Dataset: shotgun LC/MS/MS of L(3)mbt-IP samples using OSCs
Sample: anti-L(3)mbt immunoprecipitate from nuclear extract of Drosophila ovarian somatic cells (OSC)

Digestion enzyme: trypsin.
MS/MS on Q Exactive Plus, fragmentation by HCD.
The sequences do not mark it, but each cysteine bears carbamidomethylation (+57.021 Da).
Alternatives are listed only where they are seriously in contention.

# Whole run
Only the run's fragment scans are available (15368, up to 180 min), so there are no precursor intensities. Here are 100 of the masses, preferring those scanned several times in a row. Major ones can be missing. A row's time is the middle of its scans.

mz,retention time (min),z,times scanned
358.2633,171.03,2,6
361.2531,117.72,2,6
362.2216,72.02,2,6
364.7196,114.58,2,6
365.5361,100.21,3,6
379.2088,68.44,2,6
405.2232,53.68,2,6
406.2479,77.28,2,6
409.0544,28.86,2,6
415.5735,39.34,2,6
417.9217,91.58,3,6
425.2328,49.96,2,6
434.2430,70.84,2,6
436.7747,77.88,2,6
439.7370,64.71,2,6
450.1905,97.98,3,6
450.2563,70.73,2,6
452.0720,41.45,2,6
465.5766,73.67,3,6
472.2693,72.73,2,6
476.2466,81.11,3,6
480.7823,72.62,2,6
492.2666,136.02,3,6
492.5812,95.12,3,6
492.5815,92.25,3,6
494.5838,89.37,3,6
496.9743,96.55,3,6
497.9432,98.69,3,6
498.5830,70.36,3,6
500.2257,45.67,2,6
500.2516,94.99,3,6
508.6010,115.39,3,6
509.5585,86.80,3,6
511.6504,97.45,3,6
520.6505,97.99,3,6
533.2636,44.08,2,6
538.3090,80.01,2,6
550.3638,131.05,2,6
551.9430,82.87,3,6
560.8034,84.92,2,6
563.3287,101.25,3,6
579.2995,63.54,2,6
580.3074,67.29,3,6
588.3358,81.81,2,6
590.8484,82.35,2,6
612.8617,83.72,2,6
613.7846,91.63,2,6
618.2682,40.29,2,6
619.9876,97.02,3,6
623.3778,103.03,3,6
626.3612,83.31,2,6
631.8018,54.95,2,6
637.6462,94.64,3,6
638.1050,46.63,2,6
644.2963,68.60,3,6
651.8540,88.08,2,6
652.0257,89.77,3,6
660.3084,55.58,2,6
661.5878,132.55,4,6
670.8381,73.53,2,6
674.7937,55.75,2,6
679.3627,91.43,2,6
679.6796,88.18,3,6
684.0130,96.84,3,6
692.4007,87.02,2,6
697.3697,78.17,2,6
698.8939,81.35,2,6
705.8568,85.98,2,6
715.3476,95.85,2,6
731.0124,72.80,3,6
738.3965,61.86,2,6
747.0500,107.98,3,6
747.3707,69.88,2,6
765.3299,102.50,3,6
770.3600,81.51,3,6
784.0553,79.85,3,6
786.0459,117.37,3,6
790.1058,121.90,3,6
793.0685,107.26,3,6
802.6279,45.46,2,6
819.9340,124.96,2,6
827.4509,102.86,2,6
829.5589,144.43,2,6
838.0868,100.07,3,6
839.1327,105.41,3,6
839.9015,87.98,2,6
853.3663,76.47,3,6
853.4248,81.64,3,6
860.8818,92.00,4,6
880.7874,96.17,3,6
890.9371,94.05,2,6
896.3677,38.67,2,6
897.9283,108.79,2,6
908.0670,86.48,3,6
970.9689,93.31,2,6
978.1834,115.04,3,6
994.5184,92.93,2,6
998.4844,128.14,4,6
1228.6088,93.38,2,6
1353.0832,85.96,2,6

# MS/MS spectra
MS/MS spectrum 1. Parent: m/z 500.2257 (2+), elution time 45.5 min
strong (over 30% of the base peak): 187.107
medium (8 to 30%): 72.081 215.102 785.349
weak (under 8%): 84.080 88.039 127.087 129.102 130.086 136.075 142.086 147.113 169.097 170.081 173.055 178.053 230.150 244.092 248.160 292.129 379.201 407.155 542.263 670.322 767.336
Assigned peaks:
- 147.113: y1
- 248.160: y2
- 379.201: y3
- 542.263: y4
- 670.322: y6
- 785.349: y7
- 215.102: b2
- 129.102: y1-H2O
- 130.086: y1-NH3
- 230.150: y2-H2O
- 767.336: y7-H2O
- 88.039: a1
- 187.107: a2
- 173.055: internal DG
- 244.092: internal DGA
- 292.129: internal GAY
- 407.155: internal DGAY
- 72.081: imm(V)
- 84.080: imm(K-NH3)
- 136.075: imm(Y)
Proposed sequence: DVDGAYMTK
Reliability: 0.99
Could also be: none in contention
Protein: Keratin, type II cytoskeletal 1 (KRT1, P04264, Homo sapiens) (or a close relative), a common contaminant

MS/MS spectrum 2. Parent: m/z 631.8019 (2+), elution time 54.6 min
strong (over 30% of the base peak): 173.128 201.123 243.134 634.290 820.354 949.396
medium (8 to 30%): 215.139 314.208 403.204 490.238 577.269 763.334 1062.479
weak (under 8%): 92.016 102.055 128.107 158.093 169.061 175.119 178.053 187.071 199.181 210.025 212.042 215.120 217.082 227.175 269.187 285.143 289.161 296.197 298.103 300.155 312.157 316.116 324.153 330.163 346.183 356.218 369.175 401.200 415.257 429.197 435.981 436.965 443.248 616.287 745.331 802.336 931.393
Assigned peaks:
- 175.119: y1
- 289.161: y3
- 346.183: y4
- 403.204: y5
- 490.238: y6
- 577.269: y7
- 634.290: y8
- 763.334: y9
- 820.354: y10
- 949.396: y11
- 1062.479: y12
- 201.123: b2
- 314.208: b3
- 443.248: b4
- 158.093: y1-NH3
- 802.336: y10-H2O
- 931.393: y11-H2O
- 296.197: b3-H2O
- 173.128: a2
- 415.257: a4
- 169.061: internal EG-H2O
- 187.071: internal EG
- 199.181: internal LL-CO
- 215.139: internal LE-CO
- 227.175: internal LL
- 243.134: internal LE
- 298.103: internal EGE-H2O
- 300.155: internal LEG
- 316.116: internal EGE
- 356.218: internal LLE
- 429.197: internal LEGE
- 102.055: imm(E)
Proposed sequence: SLLEGEGSSGGGGR
Reliability: 0.99
Could also be: none in contention
Protein: Keratin, type I cytoskeletal 10 (KRT10, P13645, Homo sapiens) (or a close relative), a common contaminant

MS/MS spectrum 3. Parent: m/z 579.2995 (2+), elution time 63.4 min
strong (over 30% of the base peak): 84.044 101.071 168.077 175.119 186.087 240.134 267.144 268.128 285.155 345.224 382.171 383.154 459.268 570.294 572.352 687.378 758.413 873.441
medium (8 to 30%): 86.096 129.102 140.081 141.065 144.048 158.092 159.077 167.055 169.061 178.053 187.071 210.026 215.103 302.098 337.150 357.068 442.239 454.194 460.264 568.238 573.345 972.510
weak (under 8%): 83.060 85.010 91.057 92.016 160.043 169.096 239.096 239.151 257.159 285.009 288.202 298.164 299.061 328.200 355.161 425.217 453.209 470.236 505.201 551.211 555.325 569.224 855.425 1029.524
Assigned peaks:
- 175.119: y1
- 288.202: y2
- 345.224: y3
- 459.268: y4
- 572.352: y5
- 687.378: y6
- 758.413: y7
- 873.441: y8
- 972.510: y9
- 1029.524: y10
- 186.087: b2
- 285.155: b3
- 328.200: y3-NH3
- 442.239: y4-NH3
- 555.325: y5-NH3
- 855.425: y8-H2O
- 168.077: b2-H2O
- 169.061: b2-NH3
- 267.144: b3-H2O
- 268.128: b3-NH3
- 382.171: b4-H2O
- 383.154: b4-NH3
- 453.209: b5-H2O
- 454.194: b5-NH3
- 568.238: b6-H2O
- 569.224: b6-NH3
- 101.071: a1
- 158.092: a2
- 257.159: a3
- 570.294: p-H2O^2
- 159.077: internal DA-CO
- 187.071: internal DA
- 215.103: internal VD
- 302.098: internal DAD
- 84.044: imm(Q-NH3)
- 86.096: imm(L/I)
Proposed sequence: QGVDADINGLR
Reliability: 0.99
Could also be: none in contention
Protein: Keratin, type I cytoskeletal 9 (KRT9, P35527, Homo sapiens) (or a close relative), a common contaminant

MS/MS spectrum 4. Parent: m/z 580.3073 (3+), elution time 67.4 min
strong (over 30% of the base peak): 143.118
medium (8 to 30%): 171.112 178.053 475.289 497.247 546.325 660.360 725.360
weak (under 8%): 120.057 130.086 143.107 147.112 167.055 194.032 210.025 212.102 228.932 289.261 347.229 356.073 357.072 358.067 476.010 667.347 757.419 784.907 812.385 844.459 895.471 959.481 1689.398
Assigned peaks:
- 147.112: y1
- 347.229: y3
- 475.289: y5
- 546.325: y6
- 660.360: y7
- 757.419: y8
- 844.459: y9
- 959.481: y10
- 784.907: y15^2
- 171.112: b2
- 667.347: b6
- 895.471: b8
- 130.086: y1-NH3
- 143.118: a2
- 212.102: internal PN
- 497.247: internal PRQD
- 725.360: internal PRQDID
Proposed sequence: AVPRQDIDSPNAGATVK
Reliability: 0.99
Could also be: none in contention
Protein: Heterogeneous nuclear ribonucleoprotein A1 (Hrb98DE, P07909)

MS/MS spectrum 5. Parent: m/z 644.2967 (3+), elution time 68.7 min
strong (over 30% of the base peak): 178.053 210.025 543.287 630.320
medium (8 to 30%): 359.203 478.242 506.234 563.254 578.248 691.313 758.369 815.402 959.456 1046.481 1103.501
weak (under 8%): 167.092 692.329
Assigned peaks:
- 359.203: y3
- 543.287: y5
- 630.320: y6
- 758.369: y7
- 815.402: y8
- 959.456: y10
- 1046.481: y11
- 1103.501: y12
- 506.234: b5
- 563.254: b6
- 691.313: b7
- 578.248: b13-H2O^2
- 478.242: a5
Proposed sequence: (-17.03)-QSLGHGQHGSGSGQSPSPSR
Reliability: 0.99
Could also be: none in contention
Protein: Hornerin (HRNR, Q86YZ3, Homo sapiens), a common contaminant

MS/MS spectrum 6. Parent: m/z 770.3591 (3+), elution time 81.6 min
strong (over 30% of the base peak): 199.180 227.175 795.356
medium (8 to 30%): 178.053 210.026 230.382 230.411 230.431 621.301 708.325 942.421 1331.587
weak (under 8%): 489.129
Assigned peaks:
- 621.301: y6
- 708.325: y7
- 795.356: y8
- 942.421: y9
- 1331.587: y13
- 227.175: b2
- 199.180: a2
Proposed sequence: LLEGEDAHLSSSQFSSGSQSSR
Reliability: 0.90
Could also be: none in contention
Protein: Keratin, type I cytoskeletal 14 (KRT14, P02533, Homo sapiens) (or a close relative), a common contaminant

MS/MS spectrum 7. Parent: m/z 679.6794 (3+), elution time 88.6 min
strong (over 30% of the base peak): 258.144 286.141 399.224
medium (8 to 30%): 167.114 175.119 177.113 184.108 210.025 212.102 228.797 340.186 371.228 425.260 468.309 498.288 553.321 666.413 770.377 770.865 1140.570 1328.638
Assigned peaks:
- 175.119: y1
- 425.260: y3
- 553.321: y4
- 666.413: y5
- 1140.570: y9
- 1328.638: y11
- 770.377: y13^2
- 286.141: b3
- 399.224: b4
- 498.288: b5
- 258.144: a3
- 371.228: a4
- 184.108: internal PN-CO
- 212.102: internal PN
Proposed sequence: N(+0.98)GLLVPNSTTDEELQHLR
Reliability: 0.95
Could also be: none in contention
Protein: Eukaryotic translation initiation factor 6 (eIF6, P56538)

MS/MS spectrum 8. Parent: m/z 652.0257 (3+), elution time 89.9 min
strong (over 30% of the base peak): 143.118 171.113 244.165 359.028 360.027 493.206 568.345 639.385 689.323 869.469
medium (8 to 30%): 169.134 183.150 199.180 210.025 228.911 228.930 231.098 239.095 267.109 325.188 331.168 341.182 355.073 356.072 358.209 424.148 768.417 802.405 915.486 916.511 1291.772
Assigned peaks:
- 244.165: y2
- 358.209: y3
- 568.345: y5
- 639.385: y6
- 768.417: y7
- 869.469: y8
- 1291.772: y12
- 171.113: b2
- 341.182: y3-NH3
- 143.118: a2
- 231.098: internal TE
- 267.109: internal EH
- 325.188: internal PLN
- 493.206: internal PEEH
- 689.323: internal PEEHPV
Proposed sequence: VAPEEHPVLLTEAPLNPK
Reliability: 0.90
Could also be: none in contention
Protein: Actin-5C (Act5C, P10987) (or a close relative)

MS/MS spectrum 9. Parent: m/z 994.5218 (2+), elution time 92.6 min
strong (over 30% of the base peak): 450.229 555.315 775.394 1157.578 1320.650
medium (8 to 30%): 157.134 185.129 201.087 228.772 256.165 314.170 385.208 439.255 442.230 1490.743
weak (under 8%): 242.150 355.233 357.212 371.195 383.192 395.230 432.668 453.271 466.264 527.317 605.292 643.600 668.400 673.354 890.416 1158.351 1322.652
Assigned peaks:
- 450.229: y4
- 775.394: y7
- 890.416: y8
- 1157.578: y11
- 1320.650: y12
- 1490.743: y14
- 185.129: b2
- 256.165: b3
- 385.208: b4
- 555.315: b6
- 668.400: b7
- 157.134: a2
- 357.212: a4
- 527.317: a6
- 201.087: internal AE
- 314.170: internal IAE
- 371.195: internal AELG
- 383.192: internal PAVD
Proposed sequence: AIAELGIYPAVDPLDSTSR
Reliability: 0.99
Could also be: none in contention
Protein: ATP synthase subunit beta, mitochondrial (ATPsynbeta, Q05825)

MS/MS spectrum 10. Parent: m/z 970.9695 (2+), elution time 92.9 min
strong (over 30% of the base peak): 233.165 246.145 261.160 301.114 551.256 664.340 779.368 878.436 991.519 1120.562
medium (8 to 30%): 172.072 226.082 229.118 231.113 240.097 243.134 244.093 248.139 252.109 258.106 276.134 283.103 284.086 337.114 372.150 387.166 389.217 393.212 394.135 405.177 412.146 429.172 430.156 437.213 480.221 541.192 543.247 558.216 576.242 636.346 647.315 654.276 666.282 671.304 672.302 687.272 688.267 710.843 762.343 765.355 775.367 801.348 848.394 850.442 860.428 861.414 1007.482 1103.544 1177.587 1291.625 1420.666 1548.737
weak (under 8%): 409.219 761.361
Assigned peaks:
- 246.145: y2
- 393.212: y3
- 437.213: b4
- 551.256: b5
- 664.340: b6
- 779.368: b7
- 878.436: b8
- 991.519: b9
- 1120.562: b10
- 1177.587: b11
- 1291.625: b12
- 1420.666: b13
- 710.843: b13^2
- 1548.737: b14
- 848.394: b15^2
- 229.118: y2-NH3
- 647.315: b6-NH3
- 761.361: b7-H2O
- 762.343: b7-NH3
- 860.428: b8-H2O
- 861.414: b8-NH3
- 1103.544: b10-NH3
- 409.219: a4
- 636.346: a6
- 850.442: a8
- 172.072: internal GN
- 226.082: internal NE-H2O
- 233.165: internal FI-CO
- 240.097: internal EQ-H2O
- 243.134: internal LE
- 244.093: internal NE
- 248.139: internal QF-CO
- 252.109: internal HN
- 258.106: internal EQ
- 261.160: internal FI
- 276.134: internal QF
- 283.103: internal EGN-H2O
- 301.114: internal EGN
- 372.150: internal NEQ
- 387.166: internal EQF-H2O
- 389.217: internal QFI
- 405.177: internal EQF
- 429.172: internal GNEQ
- 430.156: internal EGNE
- 480.221: internal HNID
Proposed sequence: LGEHNIDVLEGNEQFIN
Reliability: 0.99
Could also be: none in contention
Protein: Trypsin (P00761, Sus scrofa), a common contaminant

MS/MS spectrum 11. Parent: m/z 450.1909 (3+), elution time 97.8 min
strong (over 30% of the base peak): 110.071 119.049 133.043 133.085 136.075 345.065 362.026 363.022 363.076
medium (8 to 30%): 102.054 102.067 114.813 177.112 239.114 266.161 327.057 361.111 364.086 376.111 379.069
Assigned peaks:
- 239.114: b2
- 102.054: imm(E)
- 110.071: imm(H)
- 133.043: imm(C(cam))
Proposed sequence: THTGERPFECD
Reliability: 0.60
Could also be: anything else - 0.40
Protein: GM06363p (Q8T3J5), if the peptide is right

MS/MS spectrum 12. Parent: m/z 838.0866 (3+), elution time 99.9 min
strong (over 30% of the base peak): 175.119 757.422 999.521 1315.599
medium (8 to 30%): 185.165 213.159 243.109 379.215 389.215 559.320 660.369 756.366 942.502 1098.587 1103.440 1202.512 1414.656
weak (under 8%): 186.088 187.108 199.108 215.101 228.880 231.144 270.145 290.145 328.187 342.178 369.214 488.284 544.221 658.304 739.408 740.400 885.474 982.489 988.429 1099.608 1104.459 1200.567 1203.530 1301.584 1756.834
Assigned peaks:
- 175.119: y1
- 290.145: y2
- 389.215: y3
- 488.284: y4
- 559.320: y5
- 660.369: y6
- 757.422: y7
- 379.215: y7^2
- 885.474: y8
- 942.502: y9
- 999.521: y10
- 1098.587: y11
- 213.159: b2
- 328.187: b3
- 756.366: b7
- 1200.567: b11
- 1315.599: b12
- 658.304: b12^2
- 1414.656: b13
- 739.408: y7-H2O
- 740.400: y7-NH3
- 982.489: y10-NH3
- 185.165: a2
- 186.088: internal GQ
- 187.108: internal VD-CO
- 199.108: internal PT
- 215.101: internal VD
- 243.109: internal GGQ
- 270.145: internal PTA
- 342.178: internal VGGQ
- 369.214: internal PTAV
Proposed sequence: LVDSGFHPEAFDVVGGQPTAVVDR
Reliability: 0.99
Could also be: none in contention
Protein: Translocon-associated protein subunit beta (SsRbeta, Q9VUZ0)

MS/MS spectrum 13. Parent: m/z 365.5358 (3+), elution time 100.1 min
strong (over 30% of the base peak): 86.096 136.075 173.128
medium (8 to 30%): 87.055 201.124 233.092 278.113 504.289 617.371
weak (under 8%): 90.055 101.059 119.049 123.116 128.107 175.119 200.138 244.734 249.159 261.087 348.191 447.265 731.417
Assigned peaks:
- 175.119: y1
- 447.265: y4
- 504.289: y5
- 617.371: y6
- 731.417: y7
- 201.124: b2
- 173.128: a2
- 278.113: internal YN
- 86.096: imm(L/I)
- 87.055: imm(N)
- 136.075: imm(Y)
Proposed sequence: SLYNLGGSKR
Reliability: 0.99
Could also be: none in contention
Protein: Keratin, type II cytoskeletal 5 (KRT5, P13647, Homo sapiens) (or a close relative), a common contaminant

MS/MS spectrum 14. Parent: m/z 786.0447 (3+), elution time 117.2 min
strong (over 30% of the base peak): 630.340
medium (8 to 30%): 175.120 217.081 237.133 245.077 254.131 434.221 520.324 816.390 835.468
Assigned peaks:
- 175.120: y1
- 434.221: y3
- 630.340: y5
- 816.390: y7
- 237.133: b2
- 520.324: b5
- 835.468: b8
- 217.081: internal SE
- 245.077: internal DE
Proposed sequence: VHALVSEVFDEQADADPVQMR
Reliability: 0.90
Could also be: none in contention
Protein: L(3)mbt interacting protein 1, isoform A (Lint-1, Q9VZ22)

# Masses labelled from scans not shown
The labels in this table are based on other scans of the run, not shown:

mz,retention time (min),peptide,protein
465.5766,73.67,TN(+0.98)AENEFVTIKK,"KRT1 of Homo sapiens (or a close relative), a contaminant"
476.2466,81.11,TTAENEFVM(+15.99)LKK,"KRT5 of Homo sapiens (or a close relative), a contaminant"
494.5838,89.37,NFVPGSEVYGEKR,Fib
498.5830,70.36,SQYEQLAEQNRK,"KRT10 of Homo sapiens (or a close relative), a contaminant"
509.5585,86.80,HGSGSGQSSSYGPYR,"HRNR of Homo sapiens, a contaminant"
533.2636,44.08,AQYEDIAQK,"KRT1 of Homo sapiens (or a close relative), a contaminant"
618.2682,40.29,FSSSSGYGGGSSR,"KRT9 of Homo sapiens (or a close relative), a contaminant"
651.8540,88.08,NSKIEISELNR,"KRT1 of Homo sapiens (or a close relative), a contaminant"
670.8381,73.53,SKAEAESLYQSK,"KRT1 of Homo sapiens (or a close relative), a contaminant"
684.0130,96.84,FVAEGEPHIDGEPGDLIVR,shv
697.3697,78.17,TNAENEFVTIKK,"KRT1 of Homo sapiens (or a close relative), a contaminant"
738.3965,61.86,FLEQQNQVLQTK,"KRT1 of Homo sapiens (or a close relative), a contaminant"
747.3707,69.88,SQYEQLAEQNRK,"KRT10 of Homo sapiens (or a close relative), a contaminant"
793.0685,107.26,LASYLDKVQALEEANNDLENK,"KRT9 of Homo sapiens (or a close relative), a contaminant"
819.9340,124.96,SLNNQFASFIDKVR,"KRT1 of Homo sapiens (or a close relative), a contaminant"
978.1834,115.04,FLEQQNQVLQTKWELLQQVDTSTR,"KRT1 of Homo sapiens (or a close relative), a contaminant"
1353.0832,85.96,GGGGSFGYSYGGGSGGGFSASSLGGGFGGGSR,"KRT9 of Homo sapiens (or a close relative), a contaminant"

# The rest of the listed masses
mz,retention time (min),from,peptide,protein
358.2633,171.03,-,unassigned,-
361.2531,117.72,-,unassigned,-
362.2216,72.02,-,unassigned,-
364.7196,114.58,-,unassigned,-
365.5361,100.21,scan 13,SLYNLGGSKR,"KRT5 of Homo sapiens (or a close relative), a contaminant"
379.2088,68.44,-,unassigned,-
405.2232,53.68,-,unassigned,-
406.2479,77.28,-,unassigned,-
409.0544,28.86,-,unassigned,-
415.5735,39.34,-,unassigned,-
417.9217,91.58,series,"likely an ethoxylated polymer, one of a series 44.026 Da apart in neutral mass",-
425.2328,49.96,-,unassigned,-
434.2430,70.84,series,"likely an ethoxylated polymer, one of a series 44.026 Da apart in neutral mass",-
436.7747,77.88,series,"likely an ethoxylated polymer, one of a series 44.026 Da apart in neutral mass",-
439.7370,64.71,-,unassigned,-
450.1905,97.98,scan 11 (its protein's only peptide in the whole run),THTGERPFECD (uncertain),"GM06363p (Q8T3J5), if the peptide is right (rests on one peptide)"
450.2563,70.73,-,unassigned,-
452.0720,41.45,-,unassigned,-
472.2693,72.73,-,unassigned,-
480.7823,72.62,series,"likely an ethoxylated polymer, one of a series 44.026 Da apart in neutral mass",-
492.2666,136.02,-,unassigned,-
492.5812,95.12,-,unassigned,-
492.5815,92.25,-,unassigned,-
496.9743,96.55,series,"likely an ethoxylated polymer, one of a series 44.026 Da apart in neutral mass",-
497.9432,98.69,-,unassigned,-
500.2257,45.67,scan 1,DVDGAYMTK,"KRT1 of Homo sapiens (or a close relative), a contaminant"
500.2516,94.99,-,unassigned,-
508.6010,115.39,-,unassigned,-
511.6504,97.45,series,"likely an ethoxylated polymer, one of a series 44.026 Da apart in neutral mass",-
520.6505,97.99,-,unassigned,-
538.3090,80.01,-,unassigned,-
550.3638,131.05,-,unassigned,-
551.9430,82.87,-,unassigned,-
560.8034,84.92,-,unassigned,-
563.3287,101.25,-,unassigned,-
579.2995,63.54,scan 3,QGVDADINGLR,"KRT9 of Homo sapiens (or a close relative), a contaminant"
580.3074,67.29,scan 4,AVPRQDIDSPNAGATVK,Hrb98DE
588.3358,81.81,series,"likely an ethoxylated polymer, one of a series 44.026 Da apart in neutral mass",-
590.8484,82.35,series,"likely an ethoxylated polymer, one of a series 44.026 Da apart in neutral mass",-
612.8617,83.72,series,"likely an ethoxylated polymer, one of a series 44.026 Da apart in neutral mass",-
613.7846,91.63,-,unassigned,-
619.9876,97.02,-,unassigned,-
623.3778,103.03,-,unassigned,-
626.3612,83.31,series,"likely an ethoxylated polymer, one of a series 44.026 Da apart in neutral mass",-
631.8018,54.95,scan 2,SLLEGEGSSGGGGR,"KRT10 of Homo sapiens (or a close relative), a contaminant"
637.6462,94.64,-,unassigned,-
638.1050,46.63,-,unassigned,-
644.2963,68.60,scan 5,(-17.03)-QSLGHGQHGSGSGQSPSPSR,"HRNR of Homo sapiens, a contaminant"
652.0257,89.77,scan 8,VAPEEHPVLLTEAPLNPK,Act5C (or a close relative)
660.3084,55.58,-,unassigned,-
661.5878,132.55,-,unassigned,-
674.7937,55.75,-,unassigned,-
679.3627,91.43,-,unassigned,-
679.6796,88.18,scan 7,N(+0.98)GLLVPNSTTDEELQHLR,eIF6
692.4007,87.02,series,"likely an ethoxylated polymer, one of a series 44.026 Da apart in neutral mass",-
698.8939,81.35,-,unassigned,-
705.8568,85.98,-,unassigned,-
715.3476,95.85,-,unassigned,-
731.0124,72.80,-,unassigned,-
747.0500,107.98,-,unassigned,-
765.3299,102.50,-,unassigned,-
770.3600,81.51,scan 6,LLEGEDAHLSSSQFSSGSQSSR,"KRT14 of Homo sapiens (or a close relative), a contaminant"
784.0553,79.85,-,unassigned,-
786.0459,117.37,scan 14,VHALVSEVFDEQADADPVQMR,Lint-1
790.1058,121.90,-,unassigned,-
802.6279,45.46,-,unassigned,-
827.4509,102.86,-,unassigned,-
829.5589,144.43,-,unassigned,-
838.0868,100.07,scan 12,LVDSGFHPEAFDVVGGQPTAVVDR,SsRbeta
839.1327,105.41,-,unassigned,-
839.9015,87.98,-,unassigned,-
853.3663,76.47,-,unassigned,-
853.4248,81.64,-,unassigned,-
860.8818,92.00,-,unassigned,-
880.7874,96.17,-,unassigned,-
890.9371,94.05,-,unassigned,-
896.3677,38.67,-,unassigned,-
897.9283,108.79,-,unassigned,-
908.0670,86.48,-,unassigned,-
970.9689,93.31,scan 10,LGEHNIDVLEGNEQFIN,"Trypsin (P00761) of Sus scrofa, a contaminant"
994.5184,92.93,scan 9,AIAELGIYPAVDPLDSTSR,ATPsynbeta
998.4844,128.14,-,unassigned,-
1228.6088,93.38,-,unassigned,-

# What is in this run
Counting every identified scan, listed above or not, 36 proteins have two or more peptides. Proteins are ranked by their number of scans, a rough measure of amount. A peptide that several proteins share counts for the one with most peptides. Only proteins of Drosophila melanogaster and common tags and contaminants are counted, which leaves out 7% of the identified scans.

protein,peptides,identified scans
"Keratin, type I cytoskeletal 9 (KRT9, P35527, Homo sapiens), a common contaminant",28,268
"Keratin, type II cytoskeletal 1 (KRT1, P04264, Homo sapiens), a common contaminant",29,242
"Keratin, type I cytoskeletal 10 (KRT10, P13645, Homo sapiens), a common contaminant",24,144
"Heterogeneous nuclear ribonucleoprotein A1 (Hrb98DE, P07909)",11,89
"Trypsin (P00761, Sus scrofa), a common contaminant",7,59
"Keratin, type II cytoskeletal 2 epidermal (KRT2, P35908, Homo sapiens), a common contaminant",13,37
"Keratin, type II cytoskeletal 5 (KRT5, P13647, Homo sapiens), a common contaminant",10,20
"Albumin (ALB, P02769, Bos taurus), a common contaminant",5,16
"rRNA 2'-O-methyltransferase fibrillarin (Fib, Q9W1V3)",9,15
"Keratin, type I cytoskeletal 14 (KRT14, P02533, Homo sapiens), a common contaminant",7,13
"ATP synthase subunit beta, mitochondrial (ATPsynbeta, Q05825)",6,12
"Eukaryotic translation initiation factor 6 (eIF6, P56538)",6,11
"Hornerin (HRNR, Q86YZ3, Homo sapiens), a common contaminant",3,11
"Glucosidase 2 subunit beta (GCS2beta, Q9VJD1)",4,9
"NHP2-like protein 1 homolog (hoip, Q9U3Z7)",2,8
"DnaJ homolog shv (shv, Q9VPQ2)",3,7
"Small ribosomal subunit protein uS2 (sta, P38979)",3,7
"RuvB-like helicase 2 (rept, Q9V3K3)",3,7
"Actin-5C (Act5C, P10987) (or a close relative)",2,7
"Large ribosomal subunit protein eL22 (RpL22, P50887)",2,7
"Insulator binding factor 1, isoform A (Ibf1, Q9VHG5)",2,6
"Translocon-associated protein subunit beta (SsRbeta, Q9VUZ0)",2,6
"Endoplasmic reticulum chaperone BiP (Hsc70-3, P29844)",4,5
"Elongation factor 1-alpha 1 (eEF1alpha1, P08736)",3,5
"Lamin Dm0 (Lam, P08928)",2,5
"Small ribosomal subunit protein eS1 (RpS3A, P55830)",4,4
"Prohibitin 1 (Phb1, P24156)",3,4
"L(3)mbt interacting protein 1, isoform A (Lint-1, Q9VZ22)",3,4
"Regulatory protein zeste (prod, Q7JNE1)",2,4
"DNA-binding protein Ets97D (Ets97D, Q04688)",2,3
"Peroxiredoxin 2 (Prx2, Q9V3P0)",2,3
"Small ribosomal subunit protein uS15 (RpS13, Q03334)",2,3
"Dermcidin (DCD, P81605, Homo sapiens), a common contaminant",2,3
"Small ribosomal subunit protein uS3 (RpS3, Q06559)",2,2
"SOSS complex subunit C homolog (CG42374, B7Z073)",2,2
"GH21273p (BEST:LD29996, Q9VNA3)",2,2